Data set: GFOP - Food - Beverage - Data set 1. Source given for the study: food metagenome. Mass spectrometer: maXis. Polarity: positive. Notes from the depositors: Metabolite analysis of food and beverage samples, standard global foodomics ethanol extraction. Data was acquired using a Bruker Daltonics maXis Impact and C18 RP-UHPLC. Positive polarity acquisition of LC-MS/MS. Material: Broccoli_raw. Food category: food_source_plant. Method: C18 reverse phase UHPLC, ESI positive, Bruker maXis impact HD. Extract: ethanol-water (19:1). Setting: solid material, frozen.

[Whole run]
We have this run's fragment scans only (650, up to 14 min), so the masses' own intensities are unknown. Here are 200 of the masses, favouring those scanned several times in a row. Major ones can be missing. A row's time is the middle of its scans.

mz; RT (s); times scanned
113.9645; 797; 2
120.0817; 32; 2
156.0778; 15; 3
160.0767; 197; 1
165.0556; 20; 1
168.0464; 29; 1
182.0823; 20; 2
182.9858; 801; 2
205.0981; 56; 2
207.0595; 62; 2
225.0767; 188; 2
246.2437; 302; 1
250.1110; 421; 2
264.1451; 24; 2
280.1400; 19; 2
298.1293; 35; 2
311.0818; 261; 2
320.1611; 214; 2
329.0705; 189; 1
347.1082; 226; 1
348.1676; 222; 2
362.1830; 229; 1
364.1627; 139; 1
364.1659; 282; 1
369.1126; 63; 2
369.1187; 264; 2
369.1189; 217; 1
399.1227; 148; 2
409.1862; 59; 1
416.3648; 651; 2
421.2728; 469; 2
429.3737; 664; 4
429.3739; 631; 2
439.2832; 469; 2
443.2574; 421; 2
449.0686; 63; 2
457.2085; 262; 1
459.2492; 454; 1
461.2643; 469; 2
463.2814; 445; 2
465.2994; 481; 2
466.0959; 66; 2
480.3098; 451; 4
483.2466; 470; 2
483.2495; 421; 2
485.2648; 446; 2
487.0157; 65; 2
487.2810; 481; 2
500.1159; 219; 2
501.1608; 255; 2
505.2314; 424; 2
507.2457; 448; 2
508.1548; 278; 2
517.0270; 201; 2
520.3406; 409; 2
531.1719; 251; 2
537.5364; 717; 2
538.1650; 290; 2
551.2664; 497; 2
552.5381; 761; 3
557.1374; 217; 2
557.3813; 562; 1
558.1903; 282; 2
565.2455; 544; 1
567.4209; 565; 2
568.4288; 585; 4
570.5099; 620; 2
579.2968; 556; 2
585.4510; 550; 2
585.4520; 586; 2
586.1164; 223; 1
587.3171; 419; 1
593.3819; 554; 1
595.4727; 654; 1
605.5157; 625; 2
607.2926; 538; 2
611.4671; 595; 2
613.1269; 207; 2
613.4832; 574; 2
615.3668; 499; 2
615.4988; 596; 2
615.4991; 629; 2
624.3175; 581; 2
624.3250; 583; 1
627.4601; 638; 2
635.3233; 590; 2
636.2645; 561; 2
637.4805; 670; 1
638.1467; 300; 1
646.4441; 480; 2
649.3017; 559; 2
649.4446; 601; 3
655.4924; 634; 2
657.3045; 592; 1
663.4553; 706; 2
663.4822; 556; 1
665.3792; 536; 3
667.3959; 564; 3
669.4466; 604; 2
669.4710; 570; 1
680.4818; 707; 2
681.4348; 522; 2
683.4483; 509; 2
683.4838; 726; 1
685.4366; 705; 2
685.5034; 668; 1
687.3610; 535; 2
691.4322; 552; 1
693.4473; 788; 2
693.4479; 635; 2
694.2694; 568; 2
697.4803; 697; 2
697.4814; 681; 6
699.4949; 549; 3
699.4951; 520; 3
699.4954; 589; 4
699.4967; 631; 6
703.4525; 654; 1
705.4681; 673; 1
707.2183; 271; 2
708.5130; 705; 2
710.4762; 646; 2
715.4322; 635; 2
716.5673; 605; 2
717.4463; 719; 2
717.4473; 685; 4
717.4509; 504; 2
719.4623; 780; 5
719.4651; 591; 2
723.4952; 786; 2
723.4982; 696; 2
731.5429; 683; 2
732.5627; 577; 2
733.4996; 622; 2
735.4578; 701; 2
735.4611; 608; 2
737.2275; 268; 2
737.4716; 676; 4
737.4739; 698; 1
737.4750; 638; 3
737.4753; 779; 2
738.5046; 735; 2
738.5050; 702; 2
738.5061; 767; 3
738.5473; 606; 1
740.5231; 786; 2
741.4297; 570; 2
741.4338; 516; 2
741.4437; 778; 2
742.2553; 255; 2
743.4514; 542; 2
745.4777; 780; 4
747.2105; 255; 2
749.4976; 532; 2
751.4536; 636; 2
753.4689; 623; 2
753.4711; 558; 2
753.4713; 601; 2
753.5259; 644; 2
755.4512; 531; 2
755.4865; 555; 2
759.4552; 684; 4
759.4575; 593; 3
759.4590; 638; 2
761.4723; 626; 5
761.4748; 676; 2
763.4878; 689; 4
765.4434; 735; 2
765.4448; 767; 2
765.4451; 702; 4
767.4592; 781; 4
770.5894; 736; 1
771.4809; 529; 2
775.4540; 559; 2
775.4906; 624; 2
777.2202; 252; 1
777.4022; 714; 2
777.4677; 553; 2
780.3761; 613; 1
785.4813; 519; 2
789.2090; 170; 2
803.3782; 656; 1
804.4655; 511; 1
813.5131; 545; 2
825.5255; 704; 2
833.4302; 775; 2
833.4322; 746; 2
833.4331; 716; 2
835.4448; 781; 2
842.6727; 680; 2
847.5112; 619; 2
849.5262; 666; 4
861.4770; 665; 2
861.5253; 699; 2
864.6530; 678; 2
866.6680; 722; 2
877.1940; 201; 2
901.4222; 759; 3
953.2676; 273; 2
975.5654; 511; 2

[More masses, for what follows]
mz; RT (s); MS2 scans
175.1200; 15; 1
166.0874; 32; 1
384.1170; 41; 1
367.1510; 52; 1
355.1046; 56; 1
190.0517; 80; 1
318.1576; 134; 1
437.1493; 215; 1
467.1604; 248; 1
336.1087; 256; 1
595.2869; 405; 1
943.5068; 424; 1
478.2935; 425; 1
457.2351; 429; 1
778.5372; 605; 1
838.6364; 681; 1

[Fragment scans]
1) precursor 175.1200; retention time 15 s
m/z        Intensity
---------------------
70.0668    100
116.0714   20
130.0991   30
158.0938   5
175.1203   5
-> [M+H]+ of C6H14N4O2, probably Arginine, NC(N)=NCCCC(N)C(=O)O. Confidence 0.85.
Chance of each structure for C6H14N4O2 [M+H]+:
- Arginine, NC(N)=NCCCC(N)C(=O)O (0.85)
- other (0.15)
Peak assignments:
- 175.1203 = C6H15N4O2+ precursor
- 158.0938 = C6H12N3O2+ loss of NH3
- 130.0991 = C5H12N3O+ loss of CH3NO
- 116.0714 = C5H10NO2+ from *CCCC(N)C(=O)O
- 70.0668 = C4H8N+ loss of C2H7N3O2

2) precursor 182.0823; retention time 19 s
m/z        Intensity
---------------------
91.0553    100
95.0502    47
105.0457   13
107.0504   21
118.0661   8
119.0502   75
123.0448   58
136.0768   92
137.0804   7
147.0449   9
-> C9H11NO3, seen as [M+H]+. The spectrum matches Tyrosine, NC(Cc1ccc(O)cc1)C(=O)O (MSI level 2).
Peak assignments:
- 147.0449 = C9H7O2+ loss of H2O + NH3
- 136.0768 = C8H10NO+ tyrosine immonium
- 123.0448 = C7H7O2+ loss of C2H5NO
- 119.0502 = C8H7O+ loss of CH5NO2
- 118.0661 = C8H8N+ loss of CH2O2 + H2O
- 107.0504 = C7H7O+ hydroxybenzyl
- 95.0502 = C6H7O+ from *c1ccc(O)cc1
- 91.0553 = C7H7+ benzyl/tropylium

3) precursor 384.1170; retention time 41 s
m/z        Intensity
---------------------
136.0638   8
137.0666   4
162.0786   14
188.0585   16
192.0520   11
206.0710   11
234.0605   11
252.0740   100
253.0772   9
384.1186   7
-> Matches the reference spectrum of S-N6-succinyladenosine. Formula C14H17N5O8, ion [M+H]+, structure O=C(O)CC(Nc1ncnc2c1ncn2C1OC(CO)C(O)C1O)C(=O)O.
Peak assignments:
- 384.1186 = C14H18N5O8+ precursor
- 252.0740 = C9H10N5O4+ from *n1cnc2c(NC(CC(=O)O)C(=O)O)ncnc21
- 206.0710 = C13H8N3+
- 188.0585 = C8H6N5O+ loss of C6H12O7
- 162.0786 = C7H8N5+

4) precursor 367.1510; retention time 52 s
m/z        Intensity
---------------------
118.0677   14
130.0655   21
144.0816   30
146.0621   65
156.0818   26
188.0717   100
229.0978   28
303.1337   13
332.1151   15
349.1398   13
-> Tentative: 1-beta-D-Glucopyranosyl-L-tryptophan (C17H22N2O7, [M+H]+), NC(Cc1cn(C2OC(CO)C(O)C(O)C2O)c2ccccc12)C(=O)O, or a close isomer.
Peak assignments:
- 332.1151 = C17H18NO6+ loss of H2O + NH3
- 303.1337 = C16H19N2O4+ loss of CH2O2 + H2O
- 229.0978 = C13H13N2O2+ loss of C4H10O5
- 188.0717 = C11H10NO2+ loss of C6H13NO5
- 156.0818 = C11H10N+
- 146.0621 = C9H8NO+
- 144.0816 = C10H10N+
- 130.0655 = C9H8N+

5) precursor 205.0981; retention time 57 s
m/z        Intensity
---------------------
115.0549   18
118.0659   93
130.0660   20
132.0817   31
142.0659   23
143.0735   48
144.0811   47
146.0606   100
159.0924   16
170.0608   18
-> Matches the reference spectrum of Tryptophan. Formula C11H12N2O2, ion [M+H]+, structure NC(Cc1c[nH]c2ccccc12)C(=O)O.
Peak assignments:
- 170.0608 = C11H8NO+ loss of H2O + NH3
- 159.0924 = C10H11N2+ tryptophan immonium
- 146.0606 = C9H8NO+ loss of C2H5NO
- 144.0811 = C10H10N+ loss of CH3NO2
- 142.0659 = C10H8N+ loss of CH5NO2
- 132.0817 = C9H10N+ from *Cc1c[nH]c2ccccc12
- 130.0660 = C9H8N+ indolylmethyl (quinolinium)
- 118.0659 = C8H8N+ from *c1c[nH]c2ccccc12
- 115.0549 = C9H7+ loss of C2H6N2O2

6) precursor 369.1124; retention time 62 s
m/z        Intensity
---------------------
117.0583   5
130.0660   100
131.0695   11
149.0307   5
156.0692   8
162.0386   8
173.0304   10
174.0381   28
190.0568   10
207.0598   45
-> [M+H]+ of C16H20N2O6S, probably 3-Indolylmethyldesulfoglucosinolate, OCC1OC(SC(Cc2c[nH]c3ccccc23)=NO)C(O)C(O)C1O. Confidence 0.77.
Chance of each structure for C16H20N2O6S [M+H]+:
- 3-Indolylmethyldesulfoglucosinolate, OCC1OC(SC(Cc2c[nH]c3ccccc23)=NO)C(O)C(O)C1O (0.77)
- other (0.23)
Peak assignments:
- 207.0598 = C10H11N2OS+ from *SC(Cc1c[nH]c2ccccc12)=NO
- 174.0381 = C10H8NS+ loss of C6H13NO6
- 162.0386 = C9H8NS+
- 130.0660 = C9H8N+ indolylmethyl (quinolinium)

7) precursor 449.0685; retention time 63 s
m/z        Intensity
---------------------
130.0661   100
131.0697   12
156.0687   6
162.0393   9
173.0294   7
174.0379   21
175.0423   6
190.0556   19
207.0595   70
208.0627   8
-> [M+H]+, C16H20N2O9S2, O=S(=O)(O)ON=C(Cc1c[nH]c2ccccc12)SC1OC(CO)C(O)C(O)C1O, Indolylmethyl glucosinolate [level 2].
Peak assignments:
- 207.0595 = C10H11N2OS+
- 190.0556 = C7H12NO3S+
- 174.0379 = C10H8NS+
- 130.0661 = C9H8N+ indolylmethyl (quinolinium)

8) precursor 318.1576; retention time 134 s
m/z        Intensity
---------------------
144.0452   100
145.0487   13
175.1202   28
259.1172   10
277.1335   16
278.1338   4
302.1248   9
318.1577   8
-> [M+H]+ of C15H19N5O3; best candidate, uncertain: N-(1H-indolyl-3-carbonyl)-arginine (2), N=C(N)NCCCC(NC(=O)c1c[nH]c2ccccc12)C(=O)O. Confidence 0.54.
Chance of each structure for C15H19N5O3 [M+H]+:
- N-(1H-indolyl-3-carbonyl)-arginine (2), N=C(N)NCCCC(NC(=O)c1c[nH]c2ccccc12)C(=O)O (0.54)
- other (0.46)
Peak assignments:
- 318.1577 = C15H20N5O3+ precursor
- 302.1248 = C14H16N5O3+ loss of CH4
- 277.1335 = C13H17N4O3+ loss of C2H3N
- 175.1202 = C6H15N4O2+ loss of C9H5NO
- 144.0452 = C9H6NO+ loss of C6H14N4O2

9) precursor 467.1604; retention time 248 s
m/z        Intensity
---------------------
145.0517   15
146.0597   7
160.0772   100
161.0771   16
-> [M+H]+ of C20H26N4O7S; probably gammaGluCys(4MeOI3M)Gly, COc1cccc2[nH]cc(CSCC(NC(=O)CCC(N)C(=O)O)C(=O)NCC(=O)O)c12 or a near isomer. Confidence 0.73.
Peak assignments:
- 160.0772 = C10H10NO+

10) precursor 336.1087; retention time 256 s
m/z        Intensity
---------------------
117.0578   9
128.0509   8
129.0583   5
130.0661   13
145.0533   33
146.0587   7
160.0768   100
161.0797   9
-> [M+H]+ of C16H17NO7; a weak lead is COn1cc(CC2(O)C(=O)OC3C(O)COC32O)c2ccccc21 or something close to it. Confidence 0.53.
Peak assignments:
- 160.0768 = C10H10NO+ loss of C6H8O6
- 130.0661 = C9H8N+
- 128.0509 = C9H6N+

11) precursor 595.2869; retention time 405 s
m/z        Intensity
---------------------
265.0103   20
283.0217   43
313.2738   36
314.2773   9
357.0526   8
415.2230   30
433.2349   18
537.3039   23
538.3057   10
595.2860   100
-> Tentatively the lipid LPI 16:0 (C25H49O12P, [M+Na]+). Confidence 0.68.
Peak assignments:
- 595.2860 = C25H49NaO12P+ precursor
- 433.2349 = C19H39NaO7P+ loss of C6H10O5
- 415.2230 = C19H37NaO6P+ loss of C6H12O6
- 313.2738 = C19H37O3+

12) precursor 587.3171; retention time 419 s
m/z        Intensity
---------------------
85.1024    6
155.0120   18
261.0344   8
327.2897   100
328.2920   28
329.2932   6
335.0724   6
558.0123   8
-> Tentatively the lipid LPI 17:0 (C26H51O12P, [M+H]+). Confidence 0.59.
Peak assignments:
- 335.0724 = C9H20O11P+
- 327.2897 = C20H39O3+
- 85.1024 = C6H13+

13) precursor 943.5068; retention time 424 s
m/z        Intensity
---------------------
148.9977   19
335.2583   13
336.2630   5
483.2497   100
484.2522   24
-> [2M+Na]+ of C23H41O7P; a weak lead is CCC=CCC=CCC=CCCCCCCCC(=O)OCC(O)COP(=O)(O)OCC or something close to it. Confidence 0.52. Likely class: Glycerophospholipids. This ion alone may not settle the call.
Peak assignments:
- 148.9977 = C2H7NaO4P+

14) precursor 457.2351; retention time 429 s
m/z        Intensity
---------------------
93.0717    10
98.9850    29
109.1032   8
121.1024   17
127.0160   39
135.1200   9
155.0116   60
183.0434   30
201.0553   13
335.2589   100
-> Probably LPA 18:2, C21H39O7P, as [M+Na]+. This scan alone may not settle the call. Confidence 0.90.
Peak assignments:
- 335.2589 = C19H36NaO3+ loss of C2H3O4P
- 121.1024 = C9H13+
- 109.1032 = C8H13+
- 93.0717 = C7H9+

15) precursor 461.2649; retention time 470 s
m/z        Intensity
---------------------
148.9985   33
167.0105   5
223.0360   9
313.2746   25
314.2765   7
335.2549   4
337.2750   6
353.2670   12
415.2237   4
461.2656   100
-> [M+Na]+ of C21H43O7P; a weak lead is CCCCCCCCCCCCCCCC(=O)OCC(O)COP(=O)(O)OCC or something close to it. Confidence 0.68.
Peak assignments:
- 461.2656 = C21H43NaO7P+ precursor
- 415.2237 = C19H37NaO6P+ loss of C2H6O
- 337.2750 = C19H38NaO3+ loss of C2H5O4P
- 335.2549 = C19H36NaO3+ loss of C2H7O4P
- 313.2746 = C19H37O3+ loss of C2H6NaO4P
- 148.9985 = C2H7NaO4P+

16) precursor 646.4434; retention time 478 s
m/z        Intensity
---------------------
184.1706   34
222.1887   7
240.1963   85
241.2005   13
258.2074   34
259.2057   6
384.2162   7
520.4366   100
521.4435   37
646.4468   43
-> Tentatively the lipid PC 26:2 (C34H64NO8P, [M+H]+). Confidence 0.62.
Peak assignments:
- 646.4468 = C34H65NO8P+ precursor
- 520.4366 = C32H58NO4+ loss of C2H7O4P
- 384.2162 = C16H35NO7P+
- 259.2057 = C18H27O+
- 258.2074 = C14H28NO3+
- 240.1963 = C14H26NO2+
- 184.1706 = C11H22NO+

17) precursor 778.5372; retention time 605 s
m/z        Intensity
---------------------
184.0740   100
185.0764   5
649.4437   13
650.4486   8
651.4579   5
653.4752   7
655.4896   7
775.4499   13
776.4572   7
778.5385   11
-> [M+H]+ of PC 36:6, C44H76NO8P (rule-based lipid annotation).
Peak assignments:
- 778.5385 = C44H77NO8P+ precursor
- 655.4896 = C41H68O4P+ loss of C3H9NO4
- 651.4579 = C41H64O4P+
- 184.0740 = C5H15NO4P+

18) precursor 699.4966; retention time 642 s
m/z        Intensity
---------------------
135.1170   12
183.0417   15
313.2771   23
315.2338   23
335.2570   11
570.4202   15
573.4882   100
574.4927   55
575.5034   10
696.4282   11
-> [M+H]+ of C39H71O8P: CCC=CCC=CCC=CCCCCCCCC(=O)OC(COC(=O)CCCCCCCCCCCCCCC)COP(=O)(O)OCC, or an isomer much like it. Confidence 0.94.
Chance of each structure for C39H71O8P [M+H]+:
- CCC=CCC=CCC=CCCCCCCCC(=O)OC(COC(=O)CCCCCCCCCCCCCCC)COP(=O)(O)OCC (0.29)
- CCCCC=CCC=CCCCCCCCC(=O)OC(COC(=O)CCCCCCCC=CCCCCCCC)COP(=O)(O)OCC (0.04)
- CCC=CCC=CCC=CCCCCCCCC(=O)OCC(COP(=O)(O)OCC)OC(=O)CCCCCCCCCCCCCCC (in silico) (0.03)
- other (0.64)
Peak assignments:
- 335.2570 = C21H35O3+
- 315.2338 = C21H31O2+
- 313.2771 = C19H37O3+
- 183.0417 = C5H12O5P+
- 135.1170 = C10H15+

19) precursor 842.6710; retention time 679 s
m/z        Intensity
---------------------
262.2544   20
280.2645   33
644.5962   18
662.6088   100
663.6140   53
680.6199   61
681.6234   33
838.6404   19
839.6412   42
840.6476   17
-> Tentatively the lipid HexCer 42:2;O4 (C48H91NO10, [M+H]+). Confidence 0.63.
Peak assignments:
- 681.6234 = C46H81O3+
- 680.6199 = C42H82NO5+ loss of C6H10O5
- 663.6140 = C46H79O2+
- 662.6088 = C42H80NO4+ loss of C6H12O6
- 644.5962 = C42H78NO3+ loss of C6H14O7
- 280.2645 = C18H34NO+
- 262.2544 = C18H32N+

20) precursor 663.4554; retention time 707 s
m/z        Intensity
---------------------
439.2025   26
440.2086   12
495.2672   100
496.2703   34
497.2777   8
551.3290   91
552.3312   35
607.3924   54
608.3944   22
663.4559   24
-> Putatively Tris(2,4-di-tert-butylphenyl)phosphate (C42H63O4P, [M+H]+): O(c1ccc(C(C)(C)C)cc1C(C)(C)C)P(=O)(Oc1ccc(C(C)(C)C)cc1C(C)(C)C)Oc1ccc(C(C)(C)C)cc1C(C)(C)C.
Peak assignments:
- 663.4559 = C42H64O4P+ precursor
- 607.3924 = C38H56O4P+ loss of C4H8
- 551.3290 = C34H48O4P+ loss of C8H16
- 495.2672 = C30H40O4P+ loss of C12H24
- 439.2025 = C26H32O4P+

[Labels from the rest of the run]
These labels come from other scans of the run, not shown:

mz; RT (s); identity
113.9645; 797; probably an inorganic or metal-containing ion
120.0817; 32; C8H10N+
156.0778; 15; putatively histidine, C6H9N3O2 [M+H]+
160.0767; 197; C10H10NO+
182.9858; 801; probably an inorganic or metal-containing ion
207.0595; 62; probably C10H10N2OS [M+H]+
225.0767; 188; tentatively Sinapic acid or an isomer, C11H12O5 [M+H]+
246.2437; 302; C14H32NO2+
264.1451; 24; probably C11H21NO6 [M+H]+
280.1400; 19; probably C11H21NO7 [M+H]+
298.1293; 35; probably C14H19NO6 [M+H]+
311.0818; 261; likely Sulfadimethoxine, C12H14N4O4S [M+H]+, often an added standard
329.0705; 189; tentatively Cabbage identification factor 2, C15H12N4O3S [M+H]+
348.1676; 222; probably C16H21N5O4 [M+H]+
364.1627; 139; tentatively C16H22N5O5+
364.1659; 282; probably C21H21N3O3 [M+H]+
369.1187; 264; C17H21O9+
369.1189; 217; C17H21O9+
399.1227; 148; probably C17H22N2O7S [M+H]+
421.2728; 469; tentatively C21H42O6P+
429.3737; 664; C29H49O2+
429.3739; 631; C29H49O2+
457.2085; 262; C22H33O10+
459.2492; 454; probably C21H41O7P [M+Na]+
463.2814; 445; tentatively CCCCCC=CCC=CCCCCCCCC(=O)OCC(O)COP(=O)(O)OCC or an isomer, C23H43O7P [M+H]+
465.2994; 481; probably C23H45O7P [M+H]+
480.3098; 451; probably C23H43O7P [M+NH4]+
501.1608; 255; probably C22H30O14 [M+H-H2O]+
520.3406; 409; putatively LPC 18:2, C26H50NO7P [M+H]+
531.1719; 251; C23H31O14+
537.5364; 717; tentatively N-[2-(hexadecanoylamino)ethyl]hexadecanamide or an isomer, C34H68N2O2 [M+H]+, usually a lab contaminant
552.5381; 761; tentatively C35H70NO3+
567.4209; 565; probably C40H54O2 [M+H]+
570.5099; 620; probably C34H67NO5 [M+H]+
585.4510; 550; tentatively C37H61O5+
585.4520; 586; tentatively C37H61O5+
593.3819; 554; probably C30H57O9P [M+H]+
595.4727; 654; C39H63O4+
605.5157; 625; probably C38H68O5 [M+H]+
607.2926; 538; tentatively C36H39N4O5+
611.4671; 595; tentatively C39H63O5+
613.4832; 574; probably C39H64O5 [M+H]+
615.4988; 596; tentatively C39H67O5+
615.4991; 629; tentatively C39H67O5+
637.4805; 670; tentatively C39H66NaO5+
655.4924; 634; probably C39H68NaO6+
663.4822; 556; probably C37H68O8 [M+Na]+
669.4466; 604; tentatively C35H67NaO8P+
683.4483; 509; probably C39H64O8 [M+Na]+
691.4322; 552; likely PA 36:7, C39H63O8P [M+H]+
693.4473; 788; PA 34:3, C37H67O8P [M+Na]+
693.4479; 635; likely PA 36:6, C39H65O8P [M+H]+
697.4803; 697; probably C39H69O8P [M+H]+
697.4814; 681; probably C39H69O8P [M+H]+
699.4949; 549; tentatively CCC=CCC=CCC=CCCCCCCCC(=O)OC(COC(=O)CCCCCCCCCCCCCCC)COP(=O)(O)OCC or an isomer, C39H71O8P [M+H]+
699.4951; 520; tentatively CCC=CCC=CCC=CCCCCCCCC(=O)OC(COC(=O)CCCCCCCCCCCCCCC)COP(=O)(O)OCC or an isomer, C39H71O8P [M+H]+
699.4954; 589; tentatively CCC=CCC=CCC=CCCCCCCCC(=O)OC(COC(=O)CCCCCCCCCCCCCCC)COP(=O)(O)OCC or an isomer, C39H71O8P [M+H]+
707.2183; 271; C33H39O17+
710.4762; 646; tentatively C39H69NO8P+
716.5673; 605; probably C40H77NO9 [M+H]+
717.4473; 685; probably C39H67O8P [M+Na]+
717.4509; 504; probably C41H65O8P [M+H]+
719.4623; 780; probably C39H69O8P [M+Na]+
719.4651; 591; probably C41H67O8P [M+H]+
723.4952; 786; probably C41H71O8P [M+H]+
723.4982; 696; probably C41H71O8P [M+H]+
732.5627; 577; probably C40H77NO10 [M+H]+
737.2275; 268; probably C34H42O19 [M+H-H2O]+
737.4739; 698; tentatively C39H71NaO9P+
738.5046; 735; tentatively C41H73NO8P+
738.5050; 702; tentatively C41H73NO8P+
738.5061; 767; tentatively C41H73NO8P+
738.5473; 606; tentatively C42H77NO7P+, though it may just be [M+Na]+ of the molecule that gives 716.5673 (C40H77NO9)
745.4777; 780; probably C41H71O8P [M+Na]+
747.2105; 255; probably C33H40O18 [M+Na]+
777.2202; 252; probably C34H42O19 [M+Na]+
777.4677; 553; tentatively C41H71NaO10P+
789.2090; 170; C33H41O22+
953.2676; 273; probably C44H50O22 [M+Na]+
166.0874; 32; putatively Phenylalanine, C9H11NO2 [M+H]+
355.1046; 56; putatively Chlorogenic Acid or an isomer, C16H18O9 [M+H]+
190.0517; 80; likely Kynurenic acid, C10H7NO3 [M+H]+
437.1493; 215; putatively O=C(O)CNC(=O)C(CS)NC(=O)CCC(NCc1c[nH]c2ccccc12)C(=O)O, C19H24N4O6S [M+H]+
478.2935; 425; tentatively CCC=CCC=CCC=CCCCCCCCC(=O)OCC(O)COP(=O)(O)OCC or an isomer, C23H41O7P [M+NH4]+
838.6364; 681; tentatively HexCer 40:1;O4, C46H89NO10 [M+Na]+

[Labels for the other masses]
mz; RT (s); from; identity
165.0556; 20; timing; probably [M+H-NH3]+ of the molecule that gives 182.0823 (putatively Tyrosine)
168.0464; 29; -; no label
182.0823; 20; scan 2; putatively Tyrosine, C9H11NO3 [M+H]+
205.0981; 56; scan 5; putatively Tryptophan, C11H12N2O2 [M+H]+
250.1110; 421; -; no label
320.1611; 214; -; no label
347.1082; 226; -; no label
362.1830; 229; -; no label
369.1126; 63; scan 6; likely 3-Indolylmethyldesulfoglucosinolate, C16H20N2O6S [M+H]+
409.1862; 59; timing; probably [2M+H]+ of the molecule that gives 205.0981 (putatively Tryptophan)
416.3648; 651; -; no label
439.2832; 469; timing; probably [M+H]+ of the molecule that gives 461.2643 (tentatively CCCCCCCCCCCCCCCC(=O)OCC(O)COP(=O)(O)OCC or an isomer)
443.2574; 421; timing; probably [M+H-H2O]+ of the molecule that gives 478.2935 (tentatively CCC=CCC=CCC=CCCCCCCCC(=O)OCC(O)COP(=O)(O)OCC or an isomer)
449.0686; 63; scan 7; putatively Indolylmethyl glucosinolate, C16H20N2O9S2 [M+H]+
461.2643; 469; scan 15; tentatively CCCCCCCCCCCCCCCC(=O)OCC(O)COP(=O)(O)OCC or an isomer, C21H43O7P [M+Na]+
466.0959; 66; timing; probably [M+NH4]+ of the molecule that gives 449.0686 (putatively Indolylmethyl glucosinolate)
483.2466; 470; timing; probably [M+2Na-H]+ of the molecule that gives 461.2643 (tentatively CCCCCCCCCCCCCCCC(=O)OCC(O)COP(=O)(O)OCC or an isomer)
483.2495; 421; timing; probably [M+Na]+ of the molecule that gives 478.2935 (tentatively CCC=CCC=CCC=CCCCCCCCC(=O)OCC(O)COP(=O)(O)OCC or an isomer)
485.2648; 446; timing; probably [M+Na]+ of the molecule that gives 463.2814 (tentatively CCCCCC=CCC=CCCCCCCCC(=O)OCC(O)COP(=O)(O)OCC or an isomer)
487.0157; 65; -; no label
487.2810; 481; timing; probably [M+Na]+ of the molecule that gives 465.2994 (C23H45O7P)
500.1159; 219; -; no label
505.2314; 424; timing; probably [M+2Na-H]+ of the molecule that gives 478.2935 (tentatively CCC=CCC=CCC=CCCCCCCCC(=O)OCC(O)COP(=O)(O)OCC or an isomer)
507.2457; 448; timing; probably [M+2Na-H]+ of the molecule that gives 463.2814 (tentatively CCCCCC=CCC=CCCCCCCCC(=O)OCC(O)COP(=O)(O)OCC or an isomer)
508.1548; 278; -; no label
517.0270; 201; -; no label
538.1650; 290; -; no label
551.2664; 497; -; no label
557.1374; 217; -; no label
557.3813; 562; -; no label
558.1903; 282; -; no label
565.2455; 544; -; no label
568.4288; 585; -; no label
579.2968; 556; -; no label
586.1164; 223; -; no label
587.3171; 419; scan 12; tentatively LPI 17:0, C26H51O12P [M+H]+
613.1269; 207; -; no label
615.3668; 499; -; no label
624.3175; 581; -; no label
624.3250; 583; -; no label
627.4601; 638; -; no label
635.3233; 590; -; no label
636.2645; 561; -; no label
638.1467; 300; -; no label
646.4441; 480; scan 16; tentatively PC 26:2, C34H64NO8P [M+H]+
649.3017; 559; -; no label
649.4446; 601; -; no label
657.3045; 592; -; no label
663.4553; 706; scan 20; putatively Tris(2,4-di-tert-butylphenyl)phosphate, C42H63O4P [M+H]+, usually a lab contaminant
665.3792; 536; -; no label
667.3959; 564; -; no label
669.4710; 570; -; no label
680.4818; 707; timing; probably [M+NH4]+ of the molecule that gives 663.4553 (putatively Tris(2,4-di-tert-butylphenyl)phosphate), usually a lab contaminant
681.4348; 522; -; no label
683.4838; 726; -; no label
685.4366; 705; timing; probably [M+Na]+ of the molecule that gives 663.4553 (putatively Tris(2,4-di-tert-butylphenyl)phosphate), usually a lab contaminant
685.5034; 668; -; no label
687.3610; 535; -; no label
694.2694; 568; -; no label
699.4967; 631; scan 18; CCC=CCC=CCC=CCCCCCCCC(=O)OC(COC(=O)CCCCCCCCCCCCCCC)COP(=O)(O)OCC or an isomer, C39H71O8P [M+H]+
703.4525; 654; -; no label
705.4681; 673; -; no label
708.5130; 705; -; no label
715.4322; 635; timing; probably [M+Na]+ of the molecule that gives 693.4479 (likely PA 36:6)
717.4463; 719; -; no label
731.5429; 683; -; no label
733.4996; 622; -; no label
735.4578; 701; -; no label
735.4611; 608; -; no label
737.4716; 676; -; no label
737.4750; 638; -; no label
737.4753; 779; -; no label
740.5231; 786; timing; probably [M+NH4]+ of the molecule that gives 723.4952 (C41H71O8P)
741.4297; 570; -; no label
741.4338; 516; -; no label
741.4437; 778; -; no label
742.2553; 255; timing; probably [M+NH4]+ of the molecule that gives 747.2105 (C33H40O18)
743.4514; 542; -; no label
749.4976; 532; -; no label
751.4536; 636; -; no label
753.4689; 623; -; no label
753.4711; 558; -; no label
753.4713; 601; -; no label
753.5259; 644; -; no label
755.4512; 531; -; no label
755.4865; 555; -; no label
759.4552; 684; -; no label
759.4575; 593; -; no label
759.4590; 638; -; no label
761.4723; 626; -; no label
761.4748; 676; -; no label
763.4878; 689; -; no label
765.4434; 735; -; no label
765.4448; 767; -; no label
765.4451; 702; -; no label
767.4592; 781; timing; probably [M+2Na-H]+ of the molecule that gives 723.4952 (C41H71O8P)
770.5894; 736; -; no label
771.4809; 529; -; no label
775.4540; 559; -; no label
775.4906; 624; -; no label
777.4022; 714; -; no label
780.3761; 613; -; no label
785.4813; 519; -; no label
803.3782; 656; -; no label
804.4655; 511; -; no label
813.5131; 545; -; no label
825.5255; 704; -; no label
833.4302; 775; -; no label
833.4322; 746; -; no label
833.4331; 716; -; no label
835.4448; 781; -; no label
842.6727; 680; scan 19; tentatively HexCer 42:2;O4, C48H91NO10 [M+H]+
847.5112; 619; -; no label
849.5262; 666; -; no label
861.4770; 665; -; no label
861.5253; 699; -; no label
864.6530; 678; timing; probably [M+Na]+ of the molecule that gives 842.6727 (tentatively HexCer 42:2;O4)
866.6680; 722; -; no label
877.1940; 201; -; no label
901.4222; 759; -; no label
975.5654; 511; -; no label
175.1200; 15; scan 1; likely Arginine, C6H14N4O2 [M+H]+
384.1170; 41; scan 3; putatively S-N6-succinyladenosine, C14H17N5O8 [M+H]+
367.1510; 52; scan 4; tentatively 1-beta-D-Glucopyranosyl-L-tryptophan or an isomer, C17H22N2O7 [M+H]+
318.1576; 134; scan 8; tentatively N-(1H-indolyl-3-carbonyl)-arginine (2), C15H19N5O3 [M+H]+
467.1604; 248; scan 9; likely gammaGluCys(4MeOI3M)Gly or an isomer, C20H26N4O7S [M+H]+
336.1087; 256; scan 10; tentatively COn1cc(CC2(O)C(=O)OC3C(O)COC32O)c2ccccc21 or an isomer, C16H17NO7 [M+H]+
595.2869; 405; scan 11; tentatively LPI 16:0, C25H49O12P [M+Na]+
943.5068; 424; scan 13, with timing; probably [2M+Na]+ of the molecule that gives 478.2935 (tentatively CCC=CCC=CCC=CCCCCCCCC(=O)OCC(O)COP(=O)(O)OCC or an isomer)
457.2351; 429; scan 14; likely LPA 18:2, C21H39O7P [M+Na]+
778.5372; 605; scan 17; PC 36:6, C44H76NO8P [M+H]+

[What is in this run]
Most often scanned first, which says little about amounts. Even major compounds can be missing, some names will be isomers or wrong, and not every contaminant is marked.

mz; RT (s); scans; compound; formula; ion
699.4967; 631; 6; CCC=CCC=CCC=CCCCCCCCC(=O)OC(COC(=O)CCCCCCCCCCCCCCC)COP(=O)(O)OCC or an isomer; C39H71O8P; [M+H]+
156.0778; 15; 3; putatively histidine; C6H9N3O2; [M+H]+
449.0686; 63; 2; putatively Indolylmethyl glucosinolate; C16H20N2O9S2; [M+H]+
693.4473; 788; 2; PA 34:3; C37H67O8P; [M+Na]+
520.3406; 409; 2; putatively LPC 18:2; C26H50NO7P; [M+H]+
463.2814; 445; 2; tentatively CCCCCC=CCC=CCCCCCCCC(=O)OCC(O)COP(=O)(O)OCC or an isomer; C23H43O7P; [M+H]+
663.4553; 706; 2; putatively Tris(2,4-di-tert-butylphenyl)phosphate, usually a lab contaminant; C42H63O4P; [M+H]+
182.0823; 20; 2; putatively Tyrosine; C9H11NO3; [M+H]+
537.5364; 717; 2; tentatively N-[2-(hexadecanoylamino)ethyl]hexadecanamide or an isomer, usually a lab contaminant; C34H68N2O2; [M+H]+
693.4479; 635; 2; likely PA 36:6; C39H65O8P; [M+H]+
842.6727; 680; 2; tentatively HexCer 42:2;O4; C48H91NO10; [M+H]+
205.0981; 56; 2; putatively Tryptophan; C11H12N2O2; [M+H]+
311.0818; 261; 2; likely Sulfadimethoxine, often an added standard; C12H14N4O4S; [M+H]+
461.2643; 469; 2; tentatively CCCCCCCCCCCCCCCC(=O)OCC(O)COP(=O)(O)OCC or an isomer; C21H43O7P; [M+Na]+
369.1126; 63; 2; likely 3-Indolylmethyldesulfoglucosinolate; C16H20N2O6S; [M+H]+
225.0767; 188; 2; tentatively Sinapic acid or an isomer; C11H12O5; [M+H]+
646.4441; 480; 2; tentatively PC 26:2; C34H64NO8P; [M+H]+
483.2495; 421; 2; tentatively CCC=CCC=CCC=CCCCCCCCC(=O)OCC(O)COP(=O)(O)OCC or an isomer; C23H41O7P; probably [M+Na]+
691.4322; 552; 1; likely PA 36:7; C39H63O8P; [M+H]+
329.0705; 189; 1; tentatively Cabbage identification factor 2; C15H12N4O3S; [M+H]+
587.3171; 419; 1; tentatively LPI 17:0; C26H51O12P; [M+H]+
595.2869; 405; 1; tentatively LPI 16:0; C25H49O12P; [M+Na]+
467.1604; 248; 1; likely gammaGluCys(4MeOI3M)Gly or an isomer; C20H26N4O7S; [M+H]+
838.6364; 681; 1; tentatively HexCer 40:1;O4; C46H89NO10; [M+Na]+
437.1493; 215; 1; putatively O=C(O)CNC(=O)C(CS)NC(=O)CCC(NCc1c[nH]c2ccccc12)C(=O)O; C19H24N4O6S; [M+H]+
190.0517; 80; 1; likely Kynurenic acid; C10H7NO3; [M+H]+
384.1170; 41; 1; putatively S-N6-succinyladenosine; C14H17N5O8; [M+H]+
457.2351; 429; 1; likely LPA 18:2; C21H39O7P; [M+Na]+
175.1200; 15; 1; likely Arginine; C6H14N4O2; [M+H]+
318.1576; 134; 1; tentatively N-(1H-indolyl-3-carbonyl)-arginine (2); C15H19N5O3; [M+H]+
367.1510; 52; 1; tentatively 1-beta-D-Glucopyranosyl-L-tryptophan or an isomer; C17H22N2O7; [M+H]+
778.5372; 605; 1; PC 36:6; C44H76NO8P; [M+H]+
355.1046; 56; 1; putatively Chlorogenic Acid or an isomer; C16H18O9; [M+H]+
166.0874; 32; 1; putatively Phenylalanine; C9H11NO2; [M+H]+
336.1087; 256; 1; tentatively COn1cc(CC2(O)C(=O)OC3C(O)COC32O)c2ccccc21 or an isomer; C16H17NO7; [M+H]+